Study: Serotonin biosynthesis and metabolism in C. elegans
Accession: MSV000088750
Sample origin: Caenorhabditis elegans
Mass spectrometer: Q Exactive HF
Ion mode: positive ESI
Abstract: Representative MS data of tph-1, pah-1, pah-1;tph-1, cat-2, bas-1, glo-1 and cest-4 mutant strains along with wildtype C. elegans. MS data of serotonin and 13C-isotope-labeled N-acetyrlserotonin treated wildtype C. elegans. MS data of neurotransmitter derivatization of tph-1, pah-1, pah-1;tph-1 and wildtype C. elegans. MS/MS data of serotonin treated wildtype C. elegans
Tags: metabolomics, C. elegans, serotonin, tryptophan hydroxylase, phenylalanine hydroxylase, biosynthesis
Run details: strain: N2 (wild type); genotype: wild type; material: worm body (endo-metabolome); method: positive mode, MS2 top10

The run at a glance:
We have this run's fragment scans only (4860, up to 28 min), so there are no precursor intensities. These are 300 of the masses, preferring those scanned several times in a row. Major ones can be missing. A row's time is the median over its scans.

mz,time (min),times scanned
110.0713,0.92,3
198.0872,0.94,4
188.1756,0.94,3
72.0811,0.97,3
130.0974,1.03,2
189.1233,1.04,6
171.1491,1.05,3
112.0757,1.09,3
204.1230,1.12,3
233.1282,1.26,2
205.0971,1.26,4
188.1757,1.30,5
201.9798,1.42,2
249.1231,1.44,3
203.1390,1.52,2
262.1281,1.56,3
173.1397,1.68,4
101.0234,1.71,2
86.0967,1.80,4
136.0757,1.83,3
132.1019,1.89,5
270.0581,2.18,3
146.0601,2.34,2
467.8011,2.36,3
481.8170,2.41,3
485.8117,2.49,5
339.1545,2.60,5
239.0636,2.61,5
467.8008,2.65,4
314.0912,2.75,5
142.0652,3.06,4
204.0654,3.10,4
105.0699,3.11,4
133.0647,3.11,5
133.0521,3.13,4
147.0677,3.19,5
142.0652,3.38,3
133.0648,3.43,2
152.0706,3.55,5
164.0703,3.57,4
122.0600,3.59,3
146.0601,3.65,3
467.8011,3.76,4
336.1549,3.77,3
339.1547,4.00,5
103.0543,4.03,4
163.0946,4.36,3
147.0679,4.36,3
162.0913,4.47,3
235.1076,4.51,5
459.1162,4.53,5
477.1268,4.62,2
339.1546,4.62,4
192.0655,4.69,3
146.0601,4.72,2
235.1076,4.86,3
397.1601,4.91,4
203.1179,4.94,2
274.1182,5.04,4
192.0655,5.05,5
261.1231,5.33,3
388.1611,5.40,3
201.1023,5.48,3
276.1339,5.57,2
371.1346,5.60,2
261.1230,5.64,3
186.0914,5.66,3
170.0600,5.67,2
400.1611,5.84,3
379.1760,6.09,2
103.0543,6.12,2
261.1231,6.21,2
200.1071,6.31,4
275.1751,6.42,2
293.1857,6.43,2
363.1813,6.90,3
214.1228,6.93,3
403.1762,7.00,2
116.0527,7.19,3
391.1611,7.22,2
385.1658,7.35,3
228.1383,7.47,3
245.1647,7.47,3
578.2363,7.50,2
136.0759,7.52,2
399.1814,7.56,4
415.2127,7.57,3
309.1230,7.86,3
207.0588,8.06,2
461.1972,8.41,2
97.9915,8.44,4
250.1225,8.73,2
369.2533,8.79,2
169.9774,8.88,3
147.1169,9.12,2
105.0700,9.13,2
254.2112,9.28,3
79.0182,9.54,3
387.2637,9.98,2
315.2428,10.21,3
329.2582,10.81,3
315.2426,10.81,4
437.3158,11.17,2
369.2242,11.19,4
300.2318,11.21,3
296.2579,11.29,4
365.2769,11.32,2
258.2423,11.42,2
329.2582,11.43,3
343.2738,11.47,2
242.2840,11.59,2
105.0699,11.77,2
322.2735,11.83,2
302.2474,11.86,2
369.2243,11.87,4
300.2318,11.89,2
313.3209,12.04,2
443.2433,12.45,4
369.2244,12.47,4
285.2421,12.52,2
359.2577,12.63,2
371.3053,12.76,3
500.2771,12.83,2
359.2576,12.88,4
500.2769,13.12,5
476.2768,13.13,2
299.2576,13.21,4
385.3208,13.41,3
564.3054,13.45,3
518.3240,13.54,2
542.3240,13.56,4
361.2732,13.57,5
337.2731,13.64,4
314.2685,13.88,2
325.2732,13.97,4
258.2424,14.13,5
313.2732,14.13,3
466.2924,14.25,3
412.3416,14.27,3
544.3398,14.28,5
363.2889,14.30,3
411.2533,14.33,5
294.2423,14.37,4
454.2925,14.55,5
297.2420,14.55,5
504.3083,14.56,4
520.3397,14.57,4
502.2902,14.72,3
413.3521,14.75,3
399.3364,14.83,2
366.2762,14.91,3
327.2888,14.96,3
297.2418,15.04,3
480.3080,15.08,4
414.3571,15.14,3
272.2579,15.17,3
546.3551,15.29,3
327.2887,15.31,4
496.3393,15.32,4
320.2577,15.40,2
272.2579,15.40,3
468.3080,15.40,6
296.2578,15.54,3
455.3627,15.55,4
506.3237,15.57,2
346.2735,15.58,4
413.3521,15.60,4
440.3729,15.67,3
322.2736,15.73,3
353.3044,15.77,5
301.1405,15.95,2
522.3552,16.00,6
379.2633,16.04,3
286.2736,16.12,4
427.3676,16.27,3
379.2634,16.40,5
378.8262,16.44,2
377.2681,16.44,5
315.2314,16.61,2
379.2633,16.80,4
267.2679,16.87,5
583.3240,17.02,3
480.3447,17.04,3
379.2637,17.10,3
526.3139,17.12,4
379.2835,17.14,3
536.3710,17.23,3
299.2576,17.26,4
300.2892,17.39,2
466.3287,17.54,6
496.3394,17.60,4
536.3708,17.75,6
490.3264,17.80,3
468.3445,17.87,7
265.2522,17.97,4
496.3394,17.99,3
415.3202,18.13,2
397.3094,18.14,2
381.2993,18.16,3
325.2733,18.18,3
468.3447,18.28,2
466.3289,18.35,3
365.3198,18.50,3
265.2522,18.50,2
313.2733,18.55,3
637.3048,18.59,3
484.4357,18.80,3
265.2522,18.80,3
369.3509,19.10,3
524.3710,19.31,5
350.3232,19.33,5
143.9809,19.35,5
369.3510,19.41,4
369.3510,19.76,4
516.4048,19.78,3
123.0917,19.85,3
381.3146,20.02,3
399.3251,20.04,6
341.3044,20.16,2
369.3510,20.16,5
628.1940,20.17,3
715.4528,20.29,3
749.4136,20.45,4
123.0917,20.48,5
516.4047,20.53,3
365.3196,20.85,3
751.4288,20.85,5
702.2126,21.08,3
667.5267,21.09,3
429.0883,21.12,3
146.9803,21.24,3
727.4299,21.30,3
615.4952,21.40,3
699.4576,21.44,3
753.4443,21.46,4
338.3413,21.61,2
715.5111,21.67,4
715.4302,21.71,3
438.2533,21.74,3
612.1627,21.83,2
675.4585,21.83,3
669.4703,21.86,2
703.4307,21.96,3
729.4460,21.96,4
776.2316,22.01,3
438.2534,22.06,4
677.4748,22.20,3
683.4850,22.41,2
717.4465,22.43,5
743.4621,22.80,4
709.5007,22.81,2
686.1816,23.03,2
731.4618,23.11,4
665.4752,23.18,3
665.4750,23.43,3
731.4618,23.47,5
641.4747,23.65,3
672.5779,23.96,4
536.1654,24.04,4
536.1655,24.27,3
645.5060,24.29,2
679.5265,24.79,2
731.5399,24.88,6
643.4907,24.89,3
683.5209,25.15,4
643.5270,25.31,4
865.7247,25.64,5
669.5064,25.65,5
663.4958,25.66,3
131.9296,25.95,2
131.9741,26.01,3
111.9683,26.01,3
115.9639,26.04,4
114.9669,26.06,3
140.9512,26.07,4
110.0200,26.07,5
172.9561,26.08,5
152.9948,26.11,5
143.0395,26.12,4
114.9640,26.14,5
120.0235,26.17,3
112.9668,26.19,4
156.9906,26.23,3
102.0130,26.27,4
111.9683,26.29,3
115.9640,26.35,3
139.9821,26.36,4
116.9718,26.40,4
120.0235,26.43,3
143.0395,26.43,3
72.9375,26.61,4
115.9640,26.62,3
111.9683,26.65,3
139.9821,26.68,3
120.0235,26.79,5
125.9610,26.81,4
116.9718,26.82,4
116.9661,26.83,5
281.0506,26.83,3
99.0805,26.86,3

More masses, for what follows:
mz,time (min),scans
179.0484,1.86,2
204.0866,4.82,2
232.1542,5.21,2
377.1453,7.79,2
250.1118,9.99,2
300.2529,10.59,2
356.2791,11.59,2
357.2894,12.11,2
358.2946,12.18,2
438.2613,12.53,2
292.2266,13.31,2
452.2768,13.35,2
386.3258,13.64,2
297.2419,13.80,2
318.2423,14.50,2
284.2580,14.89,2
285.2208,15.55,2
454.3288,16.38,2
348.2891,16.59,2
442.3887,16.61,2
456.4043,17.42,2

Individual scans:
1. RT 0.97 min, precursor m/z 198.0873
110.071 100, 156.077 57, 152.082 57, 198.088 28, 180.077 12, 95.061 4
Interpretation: [M+H]+, C8H11N3O3, CC(=O)NC(Cc1cnc[nH]1)C(=O)O, N-Acetylhistidine [level 2].
Peak formulas, by exact mass: 95.061 C5H7N2+ | 110.071 C5H8N3+ histidine immonium | 152.082 C7H10N3O+ (loss of CH2O2) | 156.077 C6H10N3O2+ (loss of C2H2O) | 180.077 C8H10N3O2+ (loss of H2O) | 198.088 precursor

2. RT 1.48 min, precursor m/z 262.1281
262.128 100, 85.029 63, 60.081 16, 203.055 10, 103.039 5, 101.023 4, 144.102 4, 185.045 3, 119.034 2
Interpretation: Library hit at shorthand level: CAR 4:1;O2 | C11H19NO6 | [M+H]+.
Peak formulas, by exact mass: 60.081 C3H10N+ | 85.029 C4H5O2+ | 101.023 C4H5O3+ | 103.039 C4H7O3+ | 144.102 C7H14NO2+ | 185.045 C8H9O5+ | 203.055 C8H11O6+ (loss of C3H9N) | 262.128 precursor

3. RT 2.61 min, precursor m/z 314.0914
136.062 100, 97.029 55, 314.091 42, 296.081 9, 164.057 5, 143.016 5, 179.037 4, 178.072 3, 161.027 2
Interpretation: Putatively 5'-Deoxy-5'-(methylsulfinyl)adenosine (C11H15N5O4S, [M+H]+): CS(=O)CC1OC(n2cnc3c(N)ncnc32)C(O)C1O.
Peak formulas, by exact mass: 97.029 C5H5O2+ | 136.062 C5H6N5+ protonated adenine | 143.016 C6H7O2S+ | 164.057 C6H6N5O+ | 178.072 C7H8N5O+ | 314.091 precursor

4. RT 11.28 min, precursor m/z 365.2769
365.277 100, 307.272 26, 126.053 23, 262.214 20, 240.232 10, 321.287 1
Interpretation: Lauramidopropyl betaine, CCCCCCCCCCCC(=O)NCCC[N+](C)(C)CC(=O)[O-] or a close isomer (C19H38N2O3, [M+Na]+).
Peak formulas, by exact mass: 126.053 C4H9NNaO2+ | 240.232 C15H30NO+ | 262.214 C15H29NNaO+ | 307.272 C17H36N2NaO+ (loss of C2H2O2) | 365.277 precursor

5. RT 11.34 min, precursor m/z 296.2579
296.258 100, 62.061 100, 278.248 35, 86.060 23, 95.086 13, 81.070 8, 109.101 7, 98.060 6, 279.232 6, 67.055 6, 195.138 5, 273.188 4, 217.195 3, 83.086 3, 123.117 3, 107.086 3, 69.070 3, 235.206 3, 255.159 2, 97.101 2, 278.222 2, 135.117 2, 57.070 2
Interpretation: Level 3: NAE 16:2 | C18H33NO2 | [M+H]+.
Peak formulas, by exact mass: 62.061 C2H8NO+ | 67.055 C5H7+ | 81.070 C6H9+ | 86.060 C4H8NO+ | 95.086 C7H11+ | 98.060 C5H8NO+ | 109.101 C8H13+ | 195.138 C12H19O2+ | 278.248 C18H32NO+ (loss of H2O) | 279.232 C18H31O2+ (loss of NH3) | 296.258 precursor

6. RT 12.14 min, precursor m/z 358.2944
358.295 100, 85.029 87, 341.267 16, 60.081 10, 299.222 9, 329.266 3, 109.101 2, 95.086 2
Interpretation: acylcarnitine; CAR 13:0; C20H39NO4; [M+H]+.
Peak formulas, by exact mass: 60.081 C3H10N+ | 85.029 C4H5O2+ | 299.222 C17H31O4+ (loss of C3H9N) | 358.295 precursor

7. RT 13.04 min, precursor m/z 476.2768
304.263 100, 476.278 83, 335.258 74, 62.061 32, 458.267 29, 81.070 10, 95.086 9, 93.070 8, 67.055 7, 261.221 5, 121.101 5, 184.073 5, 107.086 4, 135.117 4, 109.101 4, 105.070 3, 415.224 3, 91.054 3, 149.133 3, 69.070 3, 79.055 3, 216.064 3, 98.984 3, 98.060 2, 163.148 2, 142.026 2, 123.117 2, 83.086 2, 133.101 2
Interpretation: Fragments are those of a lysophosphatidylethanolamine. Mass fits LPE 18:3, C23H42NO7P, as [M+H]+.
Peak formulas, by exact mass: 62.061 C2H8NO+ | 67.055 C5H7+ | 81.070 C6H9+ | 93.070 C7H9+ | 95.086 C7H11+ | 107.086 C8H11+ | 121.101 C9H13+ | 261.221 C18H29O+ | 304.263 C20H34NO+ | 335.258 C21H35O3+ | 458.267 C23H41NO6P+ (loss of H2O) | 476.278 precursor

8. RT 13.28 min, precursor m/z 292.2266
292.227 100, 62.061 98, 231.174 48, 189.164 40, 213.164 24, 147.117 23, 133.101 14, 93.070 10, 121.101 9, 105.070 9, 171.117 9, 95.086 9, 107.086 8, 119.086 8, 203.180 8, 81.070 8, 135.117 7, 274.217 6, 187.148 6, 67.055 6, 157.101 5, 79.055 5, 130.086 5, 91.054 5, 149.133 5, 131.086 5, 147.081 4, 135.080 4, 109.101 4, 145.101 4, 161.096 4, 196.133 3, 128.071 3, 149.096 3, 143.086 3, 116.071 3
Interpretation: [M+H]+ of NAE 16:4, C18H29NO2 (rule-based lipid annotation).
Peak formulas, by exact mass: 62.061 C2H8NO+ | 67.055 C5H7+ | 79.055 C6H7+ | 81.070 C6H9+ | 91.054 C7H7+ | 93.070 C7H9+ | 95.086 C7H11+ | 105.070 C8H9+ | 107.086 C8H11+ | 109.101 C8H13+ | 119.086 C9H11+ | 121.101 C9H13+ | 130.086 C6H12NO2+ | 131.086 C10H11+ | 133.101 C10H13+ | 135.080 C9H11O+ | 135.117 C10H15+ | 145.101 C11H13+ | 147.081 C10H11O+ | 147.117 C11H15+ | 149.133 C11H17+ | 157.101 C12H13+ | 187.148 C14H19+ | 189.164 C14H21+ | 203.180 C15H23+ (loss of C3H7NO2) | 213.164 C16H21+ | 231.174 C16H23O+ (loss of C2H7NO) | 274.217 C18H28NO+ (loss of H2O) | 292.227 precursor

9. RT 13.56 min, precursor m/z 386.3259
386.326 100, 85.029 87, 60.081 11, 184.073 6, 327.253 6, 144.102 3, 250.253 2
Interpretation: [M+H]+ of CAR 15:0, C22H43NO4 (rule-based lipid annotation).
Peak formulas, by exact mass: 60.081 C3H10N+ | 85.029 C4H5O2+ | 327.253 C19H35O4+ (loss of C3H9N) | 386.326 precursor

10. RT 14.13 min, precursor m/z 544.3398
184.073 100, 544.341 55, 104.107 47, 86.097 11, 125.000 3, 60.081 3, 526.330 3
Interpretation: Lipid: LPC 20:4 (C28H50NO7P, [M+H]+). The chain is known only by its carbons and double bonds.
Peak formulas, by exact mass: 86.097 C5H12N+ | 104.107 C5H14NO+ | 184.073 C5H15NO4P+ | 544.341 precursor

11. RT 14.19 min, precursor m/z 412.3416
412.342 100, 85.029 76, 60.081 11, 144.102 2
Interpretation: Level 3: CAR 17:1 | C24H45NO4 | [M+H]+.
Peak formulas, by exact mass: 60.081 C3H10N+ | 85.029 C4H5O2+ | 412.342 precursor

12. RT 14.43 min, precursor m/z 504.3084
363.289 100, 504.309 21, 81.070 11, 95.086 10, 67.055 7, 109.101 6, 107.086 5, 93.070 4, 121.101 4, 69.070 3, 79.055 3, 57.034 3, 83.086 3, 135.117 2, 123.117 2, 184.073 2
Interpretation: Fragments are those of a lysophosphatidylethanolamine. Mass fits LPE 20:3, C25H46NO7P, as [M+H]+.
Peak formulas, by exact mass: 67.055 C5H7+ | 81.070 C6H9+ | 93.070 C7H9+ | 95.086 C7H11+ | 107.086 C8H11+ | 109.101 C8H13+ | 363.289 C23H39O3+ | 504.309 precursor

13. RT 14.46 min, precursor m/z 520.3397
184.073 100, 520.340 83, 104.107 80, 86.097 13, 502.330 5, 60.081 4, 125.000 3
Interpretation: lysophosphatidylcholine; LPC 18:2; C26H50NO7P; [M+H]+.
Peak formulas, by exact mass: 86.097 C5H12N+ | 104.107 C5H14NO+ | 184.073 C5H15NO4P+ | 502.330 C26H49NO6P+ (loss of H2O) | 520.340 precursor

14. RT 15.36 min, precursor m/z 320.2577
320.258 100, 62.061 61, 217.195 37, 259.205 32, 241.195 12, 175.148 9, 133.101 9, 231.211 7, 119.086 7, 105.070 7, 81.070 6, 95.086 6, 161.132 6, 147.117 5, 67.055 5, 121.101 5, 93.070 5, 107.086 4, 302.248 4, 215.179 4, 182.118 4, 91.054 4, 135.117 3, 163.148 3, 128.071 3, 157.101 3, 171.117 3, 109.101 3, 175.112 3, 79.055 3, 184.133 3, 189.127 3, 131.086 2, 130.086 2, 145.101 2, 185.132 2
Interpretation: [M+H]+ of NAE 18:4, C20H33NO2 (rule-based lipid annotation).
Peak formulas, by exact mass: 62.061 C2H8NO+ | 67.055 C5H7+ | 79.055 C6H7+ | 81.070 C6H9+ | 91.054 C7H7+ | 93.070 C7H9+ | 95.086 C7H11+ | 105.070 C8H9+ | 107.086 C8H11+ | 109.101 C8H13+ | 119.086 C9H11+ | 121.101 C9H13+ | 128.071 C6H10NO2+ | 133.101 C10H13+ | 135.117 C10H15+ | 147.117 C11H15+ | 157.101 C12H13+ | 161.132 C12H17+ | 163.148 C12H19+ | 171.117 C13H15+ | 175.112 C12H15O+ | 175.148 C13H19+ | 182.118 C10H16NO2+ | 184.133 C10H18NO2+ | 189.127 C13H17O+ | 215.179 C16H23+ | 217.195 C16H25+ | 231.211 C17H27+ (loss of C3H7NO2) | 241.195 C18H25+ | 259.205 C18H27O+ (loss of C2H7NO) | 302.248 C20H32NO+ (loss of H2O) | 320.258 precursor

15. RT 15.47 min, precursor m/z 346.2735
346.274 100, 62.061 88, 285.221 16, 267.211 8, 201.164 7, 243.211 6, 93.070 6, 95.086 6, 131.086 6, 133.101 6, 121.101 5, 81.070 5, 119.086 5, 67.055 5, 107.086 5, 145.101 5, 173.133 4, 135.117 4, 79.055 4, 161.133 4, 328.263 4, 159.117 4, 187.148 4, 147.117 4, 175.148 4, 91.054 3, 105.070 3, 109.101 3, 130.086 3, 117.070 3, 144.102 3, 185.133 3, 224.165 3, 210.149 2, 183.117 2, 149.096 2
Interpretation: Fragments are those of a N-acylethanolamine. Mass fits NAE 20:5, C22H35NO2, as [M+H]+.
Peak formulas, by exact mass: 62.061 C2H8NO+ | 67.055 C5H7+ | 79.055 C6H7+ | 81.070 C6H9+ | 93.070 C7H9+ | 95.086 C7H11+ | 107.086 C8H11+ | 119.086 C9H11+ | 121.101 C9H13+ | 131.086 C10H11+ | 133.101 C10H13+ | 135.117 C10H15+ | 145.101 C11H13+ | 147.117 C11H15+ | 159.117 C12H15+ | 161.133 C12H17+ | 173.133 C13H17+ | 175.148 C13H19+ | 187.148 C14H19+ | 201.164 C15H21+ | 243.211 C18H27+ | 267.211 C20H27+ | 285.221 C20H29O+ (loss of C2H7NO) | 328.263 C22H34NO+ (loss of H2O) | 346.274 precursor

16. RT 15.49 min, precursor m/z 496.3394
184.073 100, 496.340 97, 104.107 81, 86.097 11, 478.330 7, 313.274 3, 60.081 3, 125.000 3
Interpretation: Level 3: LPC 16:0 | C24H50NO7P | [M+H]+.
Peak formulas, by exact mass: 86.097 C5H12N+ | 104.107 C5H14NO+ | 184.073 C5H15NO4P+ | 478.330 C24H49NO6P+ (loss of H2O) | 496.340 precursor

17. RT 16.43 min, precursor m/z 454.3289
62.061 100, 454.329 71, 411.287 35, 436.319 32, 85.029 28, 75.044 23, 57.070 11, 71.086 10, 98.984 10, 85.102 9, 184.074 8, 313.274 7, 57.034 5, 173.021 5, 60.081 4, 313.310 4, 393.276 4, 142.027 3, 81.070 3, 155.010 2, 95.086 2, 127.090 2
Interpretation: A weak lead: LPE O-17:0, C22H48NO6P, [M+H]+.
Peak formulas, by exact mass: 57.034 C3H5O+ | 57.070 C4H9+ | 60.081 C3H10N+ | 62.061 C2H8NO+ | 71.086 C5H11+ | 75.044 C3H7O2+ | 85.029 C4H5O2+ | 85.102 C6H13+ | 98.984 H4O4P+ | 173.021 C3H10O6P+ | 184.074 C5H15NO4P+ | 313.274 C19H37O3+ | 411.287 C20H44O6P+ (loss of C2H5N) | 436.319 C22H47NO5P+ (loss of H2O) | 454.329 precursor

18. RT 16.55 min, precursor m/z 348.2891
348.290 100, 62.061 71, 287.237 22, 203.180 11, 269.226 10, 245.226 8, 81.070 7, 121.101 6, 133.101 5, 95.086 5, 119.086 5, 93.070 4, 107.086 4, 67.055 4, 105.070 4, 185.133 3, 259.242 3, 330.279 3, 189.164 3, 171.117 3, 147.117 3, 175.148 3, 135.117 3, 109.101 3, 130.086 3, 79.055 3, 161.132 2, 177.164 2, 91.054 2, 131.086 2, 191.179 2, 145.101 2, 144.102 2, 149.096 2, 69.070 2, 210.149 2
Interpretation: [M+H]+ of NAE 20:4, C22H37NO2 (rule-based lipid annotation).
Peak formulas, by exact mass: 62.061 C2H8NO+ | 67.055 C5H7+ | 81.070 C6H9+ | 93.070 C7H9+ | 95.086 C7H11+ | 105.070 C8H9+ | 107.086 C8H11+ | 119.086 C9H11+ | 121.101 C9H13+ | 133.101 C10H13+ | 135.117 C10H15+ | 147.117 C11H15+ | 171.117 C13H15+ | 175.148 C13H19+ | 185.133 C14H17+ | 189.164 C14H21+ | 203.180 C15H23+ | 245.226 C18H29+ | 259.242 C19H31+ (loss of C3H7NO2) | 269.226 C20H29+ | 287.237 C20H31O+ (loss of C2H7NO) | 330.279 C22H36NO+ (loss of H2O) | 348.290 precursor

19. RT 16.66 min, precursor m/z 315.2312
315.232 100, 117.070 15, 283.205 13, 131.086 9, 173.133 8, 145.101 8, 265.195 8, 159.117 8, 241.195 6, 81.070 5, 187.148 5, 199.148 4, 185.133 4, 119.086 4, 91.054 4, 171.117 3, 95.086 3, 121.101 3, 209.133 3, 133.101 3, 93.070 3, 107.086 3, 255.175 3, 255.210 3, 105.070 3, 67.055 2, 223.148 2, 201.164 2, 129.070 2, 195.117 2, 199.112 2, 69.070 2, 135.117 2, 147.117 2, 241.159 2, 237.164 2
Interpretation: A weak lead: FA 20:5;O methyl ester, C21H32O3, [M+H-H2O]+.
Peak formulas, by exact mass: 67.055 C5H7+ | 69.070 C5H9+ | 81.070 C6H9+ | 91.054 C7H7+ | 93.070 C7H9+ | 95.086 C7H11+ | 105.070 C8H9+ | 107.086 C8H11+ | 117.070 C9H9+ | 119.086 C9H11+ | 121.101 C9H13+ | 129.070 C10H9+ | 131.086 C10H11+ | 133.101 C10H13+ | 135.117 C10H15+ | 145.101 C11H13+ | 147.117 C11H15+ | 159.117 C12H15+ | 171.117 C13H15+ | 173.133 C13H17+ | 185.133 C14H17+ | 187.148 C14H19+ | 199.112 C14H15O+ | 199.148 C15H19+ | 201.164 C15H21+ | 237.164 C18H21+ | 241.159 C17H21O+ (loss of C4H10O) | 241.195 C18H25+ (loss of C3H6O2) | 255.175 C18H23O+ (loss of C3H8O) | 255.210 C19H27+ (loss of C2H4O2) | 265.195 C20H25+ | 283.205 C20H27O+ (loss of CH4O) | 315.232 precursor

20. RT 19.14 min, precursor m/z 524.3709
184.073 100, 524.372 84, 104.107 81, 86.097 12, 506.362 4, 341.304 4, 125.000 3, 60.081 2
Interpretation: lysophosphatidylcholine; LPC 18:0; C26H54NO7P; [M+H]+.
Peak formulas, by exact mass: 86.097 C5H12N+ | 104.107 C5H14NO+ | 184.073 C5H15NO4P+ | 506.362 C26H53NO6P+ (loss of H2O) | 524.372 precursor

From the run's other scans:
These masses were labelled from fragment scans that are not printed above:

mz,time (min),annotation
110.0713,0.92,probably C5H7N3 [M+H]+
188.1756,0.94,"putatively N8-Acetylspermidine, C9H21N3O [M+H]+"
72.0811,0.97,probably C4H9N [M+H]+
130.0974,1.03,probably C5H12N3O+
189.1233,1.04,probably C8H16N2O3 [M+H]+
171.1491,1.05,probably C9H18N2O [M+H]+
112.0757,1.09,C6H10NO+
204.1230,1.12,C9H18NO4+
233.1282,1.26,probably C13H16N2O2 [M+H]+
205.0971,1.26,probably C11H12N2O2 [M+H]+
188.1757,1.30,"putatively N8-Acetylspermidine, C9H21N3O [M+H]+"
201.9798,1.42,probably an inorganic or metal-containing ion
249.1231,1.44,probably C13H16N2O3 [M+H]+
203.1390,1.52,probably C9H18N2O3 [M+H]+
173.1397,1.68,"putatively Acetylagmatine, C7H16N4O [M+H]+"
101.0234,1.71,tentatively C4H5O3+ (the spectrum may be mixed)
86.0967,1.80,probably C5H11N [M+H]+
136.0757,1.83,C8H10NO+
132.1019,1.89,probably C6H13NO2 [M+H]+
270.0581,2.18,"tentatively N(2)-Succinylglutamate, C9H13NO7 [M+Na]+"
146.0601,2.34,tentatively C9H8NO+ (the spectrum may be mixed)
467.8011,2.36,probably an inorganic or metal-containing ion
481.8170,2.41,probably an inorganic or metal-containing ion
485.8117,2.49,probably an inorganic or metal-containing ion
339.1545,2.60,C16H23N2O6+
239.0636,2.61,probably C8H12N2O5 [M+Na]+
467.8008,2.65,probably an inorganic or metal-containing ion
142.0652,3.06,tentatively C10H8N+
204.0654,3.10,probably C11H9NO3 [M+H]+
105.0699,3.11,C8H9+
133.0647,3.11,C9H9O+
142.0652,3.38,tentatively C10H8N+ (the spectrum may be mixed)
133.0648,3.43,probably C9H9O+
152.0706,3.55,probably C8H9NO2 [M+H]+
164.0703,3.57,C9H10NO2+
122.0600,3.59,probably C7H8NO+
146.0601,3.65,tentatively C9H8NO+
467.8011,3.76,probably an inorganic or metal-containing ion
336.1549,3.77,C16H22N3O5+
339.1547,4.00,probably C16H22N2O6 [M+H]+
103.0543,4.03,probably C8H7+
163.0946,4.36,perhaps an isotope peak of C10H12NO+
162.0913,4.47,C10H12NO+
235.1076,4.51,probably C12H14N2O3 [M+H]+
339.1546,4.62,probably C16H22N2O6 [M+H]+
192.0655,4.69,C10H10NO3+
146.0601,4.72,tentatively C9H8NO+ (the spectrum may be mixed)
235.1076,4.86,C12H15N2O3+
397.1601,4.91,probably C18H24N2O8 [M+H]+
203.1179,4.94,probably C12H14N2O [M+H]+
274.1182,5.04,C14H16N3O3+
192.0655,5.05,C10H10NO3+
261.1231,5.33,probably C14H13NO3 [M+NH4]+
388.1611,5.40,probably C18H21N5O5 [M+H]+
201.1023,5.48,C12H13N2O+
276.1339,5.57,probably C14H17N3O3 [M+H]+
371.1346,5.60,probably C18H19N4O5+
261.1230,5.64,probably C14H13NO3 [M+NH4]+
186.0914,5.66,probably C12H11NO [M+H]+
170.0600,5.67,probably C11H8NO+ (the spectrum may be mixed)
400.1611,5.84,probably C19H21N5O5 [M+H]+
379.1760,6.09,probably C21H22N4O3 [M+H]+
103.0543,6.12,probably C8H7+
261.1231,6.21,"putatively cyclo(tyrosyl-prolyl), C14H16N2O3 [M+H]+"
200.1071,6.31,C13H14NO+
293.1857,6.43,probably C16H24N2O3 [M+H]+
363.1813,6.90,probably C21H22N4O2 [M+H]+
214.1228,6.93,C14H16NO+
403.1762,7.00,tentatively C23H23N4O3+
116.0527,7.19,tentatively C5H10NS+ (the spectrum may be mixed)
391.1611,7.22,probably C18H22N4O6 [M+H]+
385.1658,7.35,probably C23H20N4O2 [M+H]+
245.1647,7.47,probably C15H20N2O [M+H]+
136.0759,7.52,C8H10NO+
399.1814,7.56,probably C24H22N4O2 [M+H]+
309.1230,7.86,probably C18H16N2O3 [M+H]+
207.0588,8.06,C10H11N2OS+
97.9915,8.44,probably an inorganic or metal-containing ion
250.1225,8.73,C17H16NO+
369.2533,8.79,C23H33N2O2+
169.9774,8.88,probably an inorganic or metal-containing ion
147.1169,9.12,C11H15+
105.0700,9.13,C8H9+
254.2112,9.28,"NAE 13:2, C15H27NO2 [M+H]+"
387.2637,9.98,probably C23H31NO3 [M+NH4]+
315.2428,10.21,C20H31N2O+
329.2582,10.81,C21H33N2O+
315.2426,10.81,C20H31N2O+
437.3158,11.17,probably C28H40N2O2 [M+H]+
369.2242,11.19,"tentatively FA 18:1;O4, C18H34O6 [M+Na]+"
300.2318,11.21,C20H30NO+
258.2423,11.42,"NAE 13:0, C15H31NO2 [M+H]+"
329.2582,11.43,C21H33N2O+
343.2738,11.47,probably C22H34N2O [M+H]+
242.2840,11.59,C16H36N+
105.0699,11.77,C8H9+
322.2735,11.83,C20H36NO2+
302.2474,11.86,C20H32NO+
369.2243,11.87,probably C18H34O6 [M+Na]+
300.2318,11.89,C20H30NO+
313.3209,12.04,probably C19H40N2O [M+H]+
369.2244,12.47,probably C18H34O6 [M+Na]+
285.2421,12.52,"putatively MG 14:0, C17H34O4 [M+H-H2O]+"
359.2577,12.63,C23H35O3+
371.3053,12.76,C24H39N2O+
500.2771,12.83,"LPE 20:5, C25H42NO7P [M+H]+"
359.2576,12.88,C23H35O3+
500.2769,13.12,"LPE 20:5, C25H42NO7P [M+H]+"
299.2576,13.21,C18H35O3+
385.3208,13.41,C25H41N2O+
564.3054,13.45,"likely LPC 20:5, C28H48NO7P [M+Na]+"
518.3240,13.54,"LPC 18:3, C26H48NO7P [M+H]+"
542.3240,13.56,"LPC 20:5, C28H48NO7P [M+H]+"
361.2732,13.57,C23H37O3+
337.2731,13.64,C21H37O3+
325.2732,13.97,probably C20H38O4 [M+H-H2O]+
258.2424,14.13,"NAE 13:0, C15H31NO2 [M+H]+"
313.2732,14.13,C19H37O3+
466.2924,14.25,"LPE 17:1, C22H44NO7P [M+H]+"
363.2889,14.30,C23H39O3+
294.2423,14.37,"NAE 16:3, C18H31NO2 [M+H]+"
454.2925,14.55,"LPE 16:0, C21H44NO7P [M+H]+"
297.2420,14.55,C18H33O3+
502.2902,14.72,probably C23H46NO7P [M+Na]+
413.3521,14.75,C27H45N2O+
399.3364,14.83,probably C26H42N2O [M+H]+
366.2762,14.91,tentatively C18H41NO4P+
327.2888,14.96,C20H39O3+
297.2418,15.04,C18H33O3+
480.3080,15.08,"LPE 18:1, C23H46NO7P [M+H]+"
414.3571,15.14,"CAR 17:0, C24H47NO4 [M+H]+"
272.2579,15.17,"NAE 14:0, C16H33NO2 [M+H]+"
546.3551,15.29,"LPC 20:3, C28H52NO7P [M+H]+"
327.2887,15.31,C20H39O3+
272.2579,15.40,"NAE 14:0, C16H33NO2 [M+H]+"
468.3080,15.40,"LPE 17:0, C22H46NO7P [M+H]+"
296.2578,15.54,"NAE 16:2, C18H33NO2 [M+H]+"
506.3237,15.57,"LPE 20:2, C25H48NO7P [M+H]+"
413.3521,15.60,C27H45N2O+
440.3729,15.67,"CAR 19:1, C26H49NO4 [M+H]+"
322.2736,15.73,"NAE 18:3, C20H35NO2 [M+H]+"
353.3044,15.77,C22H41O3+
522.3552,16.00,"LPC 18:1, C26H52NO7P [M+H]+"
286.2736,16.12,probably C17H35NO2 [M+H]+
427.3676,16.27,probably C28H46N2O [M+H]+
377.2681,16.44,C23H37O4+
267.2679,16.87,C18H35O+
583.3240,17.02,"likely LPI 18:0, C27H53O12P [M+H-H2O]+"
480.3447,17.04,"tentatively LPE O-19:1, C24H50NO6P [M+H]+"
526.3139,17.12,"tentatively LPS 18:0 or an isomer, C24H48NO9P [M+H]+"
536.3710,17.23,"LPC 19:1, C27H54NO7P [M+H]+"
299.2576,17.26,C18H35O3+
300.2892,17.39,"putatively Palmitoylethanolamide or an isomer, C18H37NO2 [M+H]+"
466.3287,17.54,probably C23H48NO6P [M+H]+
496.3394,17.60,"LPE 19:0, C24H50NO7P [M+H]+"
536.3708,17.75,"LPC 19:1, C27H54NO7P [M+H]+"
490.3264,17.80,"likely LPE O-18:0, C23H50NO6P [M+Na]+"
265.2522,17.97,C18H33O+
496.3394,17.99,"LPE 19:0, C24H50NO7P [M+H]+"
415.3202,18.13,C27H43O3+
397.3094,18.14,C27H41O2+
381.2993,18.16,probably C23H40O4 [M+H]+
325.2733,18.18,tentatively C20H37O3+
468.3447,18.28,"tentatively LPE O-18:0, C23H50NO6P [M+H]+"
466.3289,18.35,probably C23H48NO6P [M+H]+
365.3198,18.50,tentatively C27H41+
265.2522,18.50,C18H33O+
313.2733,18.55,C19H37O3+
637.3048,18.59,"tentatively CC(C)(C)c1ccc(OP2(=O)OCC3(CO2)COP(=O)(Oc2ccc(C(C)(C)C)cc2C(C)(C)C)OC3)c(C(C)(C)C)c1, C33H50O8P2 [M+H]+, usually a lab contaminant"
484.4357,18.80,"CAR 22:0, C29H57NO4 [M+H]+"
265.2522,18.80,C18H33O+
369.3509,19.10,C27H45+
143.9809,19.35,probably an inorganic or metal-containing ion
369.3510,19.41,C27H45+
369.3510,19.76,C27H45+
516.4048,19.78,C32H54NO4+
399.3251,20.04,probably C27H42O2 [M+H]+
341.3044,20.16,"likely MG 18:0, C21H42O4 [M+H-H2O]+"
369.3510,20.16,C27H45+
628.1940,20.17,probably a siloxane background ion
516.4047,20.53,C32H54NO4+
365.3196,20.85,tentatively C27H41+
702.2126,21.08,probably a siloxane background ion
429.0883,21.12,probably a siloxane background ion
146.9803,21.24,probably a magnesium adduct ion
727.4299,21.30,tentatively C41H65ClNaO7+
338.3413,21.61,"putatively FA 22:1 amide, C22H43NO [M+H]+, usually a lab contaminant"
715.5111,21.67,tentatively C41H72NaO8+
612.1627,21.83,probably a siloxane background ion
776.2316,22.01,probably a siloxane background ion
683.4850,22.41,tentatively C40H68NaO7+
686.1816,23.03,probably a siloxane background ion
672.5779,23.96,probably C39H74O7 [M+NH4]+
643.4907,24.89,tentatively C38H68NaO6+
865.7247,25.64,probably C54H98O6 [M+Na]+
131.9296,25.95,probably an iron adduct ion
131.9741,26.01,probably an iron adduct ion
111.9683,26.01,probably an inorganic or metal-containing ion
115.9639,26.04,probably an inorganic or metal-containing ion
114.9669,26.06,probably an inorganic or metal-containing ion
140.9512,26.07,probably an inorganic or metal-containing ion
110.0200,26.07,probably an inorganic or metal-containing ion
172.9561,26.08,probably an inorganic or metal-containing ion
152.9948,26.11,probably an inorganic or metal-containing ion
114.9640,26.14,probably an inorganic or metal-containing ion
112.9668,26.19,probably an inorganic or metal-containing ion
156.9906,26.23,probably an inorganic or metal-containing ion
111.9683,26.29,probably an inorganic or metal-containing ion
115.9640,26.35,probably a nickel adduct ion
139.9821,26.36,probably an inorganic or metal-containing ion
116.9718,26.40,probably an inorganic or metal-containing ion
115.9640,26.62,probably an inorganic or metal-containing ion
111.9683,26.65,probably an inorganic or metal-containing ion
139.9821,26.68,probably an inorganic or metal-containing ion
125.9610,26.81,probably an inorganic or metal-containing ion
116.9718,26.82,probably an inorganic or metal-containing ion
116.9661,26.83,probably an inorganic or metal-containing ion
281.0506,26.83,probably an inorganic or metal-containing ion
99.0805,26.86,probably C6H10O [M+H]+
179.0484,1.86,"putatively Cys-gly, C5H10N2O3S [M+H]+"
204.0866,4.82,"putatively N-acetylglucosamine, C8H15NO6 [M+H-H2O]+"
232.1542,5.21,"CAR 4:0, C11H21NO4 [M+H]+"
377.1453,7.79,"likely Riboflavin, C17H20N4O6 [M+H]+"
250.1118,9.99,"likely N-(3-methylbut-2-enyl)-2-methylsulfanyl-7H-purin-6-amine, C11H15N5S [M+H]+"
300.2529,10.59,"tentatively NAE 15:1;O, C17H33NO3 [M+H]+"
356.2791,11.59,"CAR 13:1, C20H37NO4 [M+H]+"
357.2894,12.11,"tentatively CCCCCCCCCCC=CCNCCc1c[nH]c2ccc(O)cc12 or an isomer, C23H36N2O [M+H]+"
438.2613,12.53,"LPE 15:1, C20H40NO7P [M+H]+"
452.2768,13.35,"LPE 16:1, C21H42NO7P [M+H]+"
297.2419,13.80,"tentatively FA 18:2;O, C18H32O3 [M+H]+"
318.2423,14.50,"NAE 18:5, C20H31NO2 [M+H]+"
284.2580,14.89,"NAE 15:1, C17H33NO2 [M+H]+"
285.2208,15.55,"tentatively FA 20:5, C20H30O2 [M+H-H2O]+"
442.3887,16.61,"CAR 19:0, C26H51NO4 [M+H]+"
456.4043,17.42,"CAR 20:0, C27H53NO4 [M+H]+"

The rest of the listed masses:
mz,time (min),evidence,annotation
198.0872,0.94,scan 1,"putatively N-Acetylhistidine, C8H11N3O3 [M+H]+"
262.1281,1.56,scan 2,"putatively CAR 4:1;O2, C11H19NO6 [M+H]+"
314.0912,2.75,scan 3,"putatively 5'-Deoxy-5'-(methylsulfinyl)adenosine, C11H15N5O4S [M+H]+"
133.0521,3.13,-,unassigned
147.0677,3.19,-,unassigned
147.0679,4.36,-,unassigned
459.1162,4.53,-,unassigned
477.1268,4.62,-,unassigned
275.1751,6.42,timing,probably [M+H-H2O]+ of the molecule that gives 293.1857 (C16H24N2O3)
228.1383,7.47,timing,probably [M+H-NH3]+ of the molecule that gives 245.1647 (C15H20N2O)
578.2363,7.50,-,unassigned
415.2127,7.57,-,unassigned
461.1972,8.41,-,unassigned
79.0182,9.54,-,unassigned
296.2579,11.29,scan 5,"NAE 16:2, C18H33NO2 [M+H]+"
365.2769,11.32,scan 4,"Lauramidopropyl betaine or an isomer, C19H38N2O3 [M+Na]+, usually a lab contaminant"
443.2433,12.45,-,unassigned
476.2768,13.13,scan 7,"LPE 18:3, C23H42NO7P [M+H]+"
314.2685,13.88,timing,probably [M+NH4]+ of the molecule that gives 297.2419 (tentatively FA 18:2;O)
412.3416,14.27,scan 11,"CAR 17:1, C24H45NO4 [M+H]+"
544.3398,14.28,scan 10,"LPC 20:4, C28H50NO7P [M+H]+"
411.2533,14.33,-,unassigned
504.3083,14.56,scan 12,"LPE 20:3, C25H46NO7P [M+H]+"
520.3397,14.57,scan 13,"LPC 18:2, C26H50NO7P [M+H]+"
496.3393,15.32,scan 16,"LPC 16:0, C24H50NO7P [M+H]+"
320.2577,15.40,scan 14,"NAE 18:4, C20H33NO2 [M+H]+"
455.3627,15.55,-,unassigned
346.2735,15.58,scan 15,"NAE 20:5, C22H35NO2 [M+H]+"
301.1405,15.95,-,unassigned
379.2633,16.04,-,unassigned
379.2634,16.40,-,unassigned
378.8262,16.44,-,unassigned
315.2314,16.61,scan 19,"tentatively FA 20:5;O methyl ester, C21H32O3 [M+H-H2O]+"
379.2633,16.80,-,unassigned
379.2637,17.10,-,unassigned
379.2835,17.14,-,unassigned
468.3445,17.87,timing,probably [M+H]+ of the molecule that gives 490.3264 (likely LPE O-18:0)
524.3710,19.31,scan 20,"LPC 18:0, C26H54NO7P [M+H]+"
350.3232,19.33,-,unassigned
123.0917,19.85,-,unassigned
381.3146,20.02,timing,probably [M+H-H2O]+ of the molecule that gives 399.3251 (C27H42O2)
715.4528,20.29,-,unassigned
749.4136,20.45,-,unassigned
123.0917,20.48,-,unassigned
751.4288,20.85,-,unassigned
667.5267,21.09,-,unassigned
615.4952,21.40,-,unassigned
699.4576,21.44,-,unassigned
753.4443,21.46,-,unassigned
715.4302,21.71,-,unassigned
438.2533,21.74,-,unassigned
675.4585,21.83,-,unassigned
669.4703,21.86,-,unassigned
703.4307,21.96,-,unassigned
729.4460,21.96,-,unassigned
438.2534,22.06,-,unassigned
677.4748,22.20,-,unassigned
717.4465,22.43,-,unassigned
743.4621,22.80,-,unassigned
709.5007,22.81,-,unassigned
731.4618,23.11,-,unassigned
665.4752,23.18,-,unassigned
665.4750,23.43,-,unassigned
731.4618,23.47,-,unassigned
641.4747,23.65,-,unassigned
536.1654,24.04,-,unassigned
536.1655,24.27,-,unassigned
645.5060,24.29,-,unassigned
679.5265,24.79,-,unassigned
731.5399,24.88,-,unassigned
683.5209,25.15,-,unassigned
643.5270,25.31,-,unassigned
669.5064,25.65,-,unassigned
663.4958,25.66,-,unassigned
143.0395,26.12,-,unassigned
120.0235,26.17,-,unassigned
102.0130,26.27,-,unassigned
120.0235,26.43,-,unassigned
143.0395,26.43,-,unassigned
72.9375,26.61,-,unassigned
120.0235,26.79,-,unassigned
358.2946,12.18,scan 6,"CAR 13:0, C20H39NO4 [M+H]+"
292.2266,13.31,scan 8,"NAE 16:4, C18H29NO2 [M+H]+"
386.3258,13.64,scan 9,"CAR 15:0, C22H43NO4 [M+H]+"
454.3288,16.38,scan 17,"tentatively LPE O-17:0, C22H48NO6P [M+H]+"
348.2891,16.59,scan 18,"NAE 20:4, C22H37NO2 [M+H]+"

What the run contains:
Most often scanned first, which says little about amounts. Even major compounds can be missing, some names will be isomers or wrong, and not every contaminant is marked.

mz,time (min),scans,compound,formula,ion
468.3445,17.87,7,likely LPE O-18:0,C23H50NO6P,probably [M+H]+
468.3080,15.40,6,LPE 17:0,C22H46NO7P,[M+H]+
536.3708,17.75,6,LPC 19:1,C27H54NO7P,[M+H]+
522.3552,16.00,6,LPC 18:1,C26H52NO7P,[M+H]+
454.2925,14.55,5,LPE 16:0,C21H44NO7P,[M+H]+
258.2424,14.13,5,NAE 13:0,C15H31NO2,[M+H]+
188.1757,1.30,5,putatively N8-Acetylspermidine,C9H21N3O,[M+H]+
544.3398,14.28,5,LPC 20:4,C28H50NO7P,[M+H]+
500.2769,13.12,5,LPE 20:5,C25H42NO7P,[M+H]+
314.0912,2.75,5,putatively 5'-Deoxy-5'-(methylsulfinyl)adenosine,C11H15N5O4S,[M+H]+
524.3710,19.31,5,LPC 18:0,C26H54NO7P,[M+H]+
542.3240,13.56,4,LPC 20:5,C28H48NO7P,[M+H]+
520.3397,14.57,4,LPC 18:2,C26H50NO7P,[M+H]+
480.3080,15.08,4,LPE 18:1,C23H46NO7P,[M+H]+
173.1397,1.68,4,putatively Acetylagmatine,C7H16N4O,[M+H]+
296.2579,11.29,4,NAE 16:2,C18H33NO2,[M+H]+
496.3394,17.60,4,LPE 19:0,C24H50NO7P,[M+H]+
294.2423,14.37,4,NAE 16:3,C18H31NO2,[M+H]+
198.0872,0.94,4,putatively N-Acetylhistidine,C8H11N3O3,[M+H]+
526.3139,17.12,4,tentatively LPS 18:0 or an isomer,C24H48NO9P,[M+H]+
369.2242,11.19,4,tentatively FA 18:1;O4,C18H34O6,[M+Na]+
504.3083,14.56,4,LPE 20:3,C25H46NO7P,[M+H]+
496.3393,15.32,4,LPC 16:0,C24H50NO7P,[M+H]+
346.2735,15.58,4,NAE 20:5,C22H35NO2,[M+H]+
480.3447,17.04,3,tentatively LPE O-19:1,C24H50NO6P,[M+H]+
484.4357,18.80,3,CAR 22:0,C29H57NO4,[M+H]+
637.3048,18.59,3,"tentatively CC(C)(C)c1ccc(OP2(=O)OCC3(CO2)COP(=O)(Oc2ccc(C(C)(C)C)cc2C(C)(C)C)OC3)c(C(C)(C)C)c1, usually a lab contaminant",C33H50O8P2,[M+H]+
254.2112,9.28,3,NAE 13:2,C15H27NO2,[M+H]+
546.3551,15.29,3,LPC 20:3,C28H52NO7P,[M+H]+
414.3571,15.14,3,CAR 17:0,C24H47NO4,[M+H]+
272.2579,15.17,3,NAE 14:0,C16H33NO2,[M+H]+
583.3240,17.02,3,likely LPI 18:0,C27H53O12P,[M+H-H2O]+
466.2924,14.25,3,LPE 17:1,C22H44NO7P,[M+H]+
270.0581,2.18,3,tentatively N(2)-Succinylglutamate,C9H13NO7,[M+Na]+
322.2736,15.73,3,NAE 18:3,C20H35NO2,[M+H]+
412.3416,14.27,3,CAR 17:1,C24H45NO4,[M+H]+
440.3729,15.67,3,CAR 19:1,C26H49NO4,[M+H]+
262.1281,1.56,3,putatively CAR 4:1;O2,C11H19NO6,[M+H]+
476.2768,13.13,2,LPE 18:3,C23H42NO7P,[M+H]+
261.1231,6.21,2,putatively cyclo(tyrosyl-prolyl),C14H16N2O3,[M+H]+
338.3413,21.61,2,"putatively FA 22:1 amide, usually a lab contaminant",C22H43NO,[M+H]+
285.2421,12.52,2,putatively MG 14:0,C17H34O4,[M+H-H2O]+
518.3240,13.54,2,LPC 18:3,C26H48NO7P,[M+H]+
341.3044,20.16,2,likely MG 18:0,C21H42O4,[M+H-H2O]+
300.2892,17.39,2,putatively Palmitoylethanolamide or an isomer,C18H37NO2,[M+H]+
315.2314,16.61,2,tentatively FA 20:5;O methyl ester,C21H32O3,[M+H-H2O]+
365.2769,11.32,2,"Lauramidopropyl betaine or an isomer, usually a lab contaminant",C19H38N2O3,[M+Na]+
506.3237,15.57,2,LPE 20:2,C25H48NO7P,[M+H]+
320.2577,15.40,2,NAE 18:4,C20H33NO2,[M+H]+
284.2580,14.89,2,NAE 15:1,C17H33NO2,[M+H]+
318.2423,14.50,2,NAE 18:5,C20H31NO2,[M+H]+
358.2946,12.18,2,CAR 13:0,C20H39NO4,[M+H]+
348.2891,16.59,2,NAE 20:4,C22H37NO2,[M+H]+
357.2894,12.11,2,tentatively CCCCCCCCCCC=CCNCCc1c[nH]c2ccc(O)cc12 or an isomer,C23H36N2O,[M+H]+
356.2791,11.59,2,CAR 13:1,C20H37NO4,[M+H]+
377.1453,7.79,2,likely Riboflavin,C17H20N4O6,[M+H]+
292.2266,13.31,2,NAE 16:4,C18H29NO2,[M+H]+
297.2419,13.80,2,tentatively FA 18:2;O,C18H32O3,[M+H]+
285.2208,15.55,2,tentatively FA 20:5,C20H30O2,[M+H-H2O]+
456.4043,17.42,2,CAR 20:0,C27H53NO4,[M+H]+
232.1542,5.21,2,CAR 4:0,C11H21NO4,[M+H]+
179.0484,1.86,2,putatively Cys-gly,C5H10N2O3S,[M+H]+
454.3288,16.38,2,tentatively LPE O-17:0,C22H48NO6P,[M+H]+
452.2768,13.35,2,LPE 16:1,C21H42NO7P,[M+H]+
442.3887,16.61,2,CAR 19:0,C26H51NO4,[M+H]+
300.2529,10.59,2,tentatively NAE 15:1;O,C17H33NO3,[M+H]+
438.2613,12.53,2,LPE 15:1,C20H40NO7P,[M+H]+
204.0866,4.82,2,putatively N-acetylglucosamine,C8H15NO6,[M+H-H2O]+
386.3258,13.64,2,CAR 15:0,C22H43NO4,[M+H]+
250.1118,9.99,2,likely N-(3-methylbut-2-enyl)-2-methylsulfanyl-7H-purin-6-amine,C11H15N5S,[M+H]+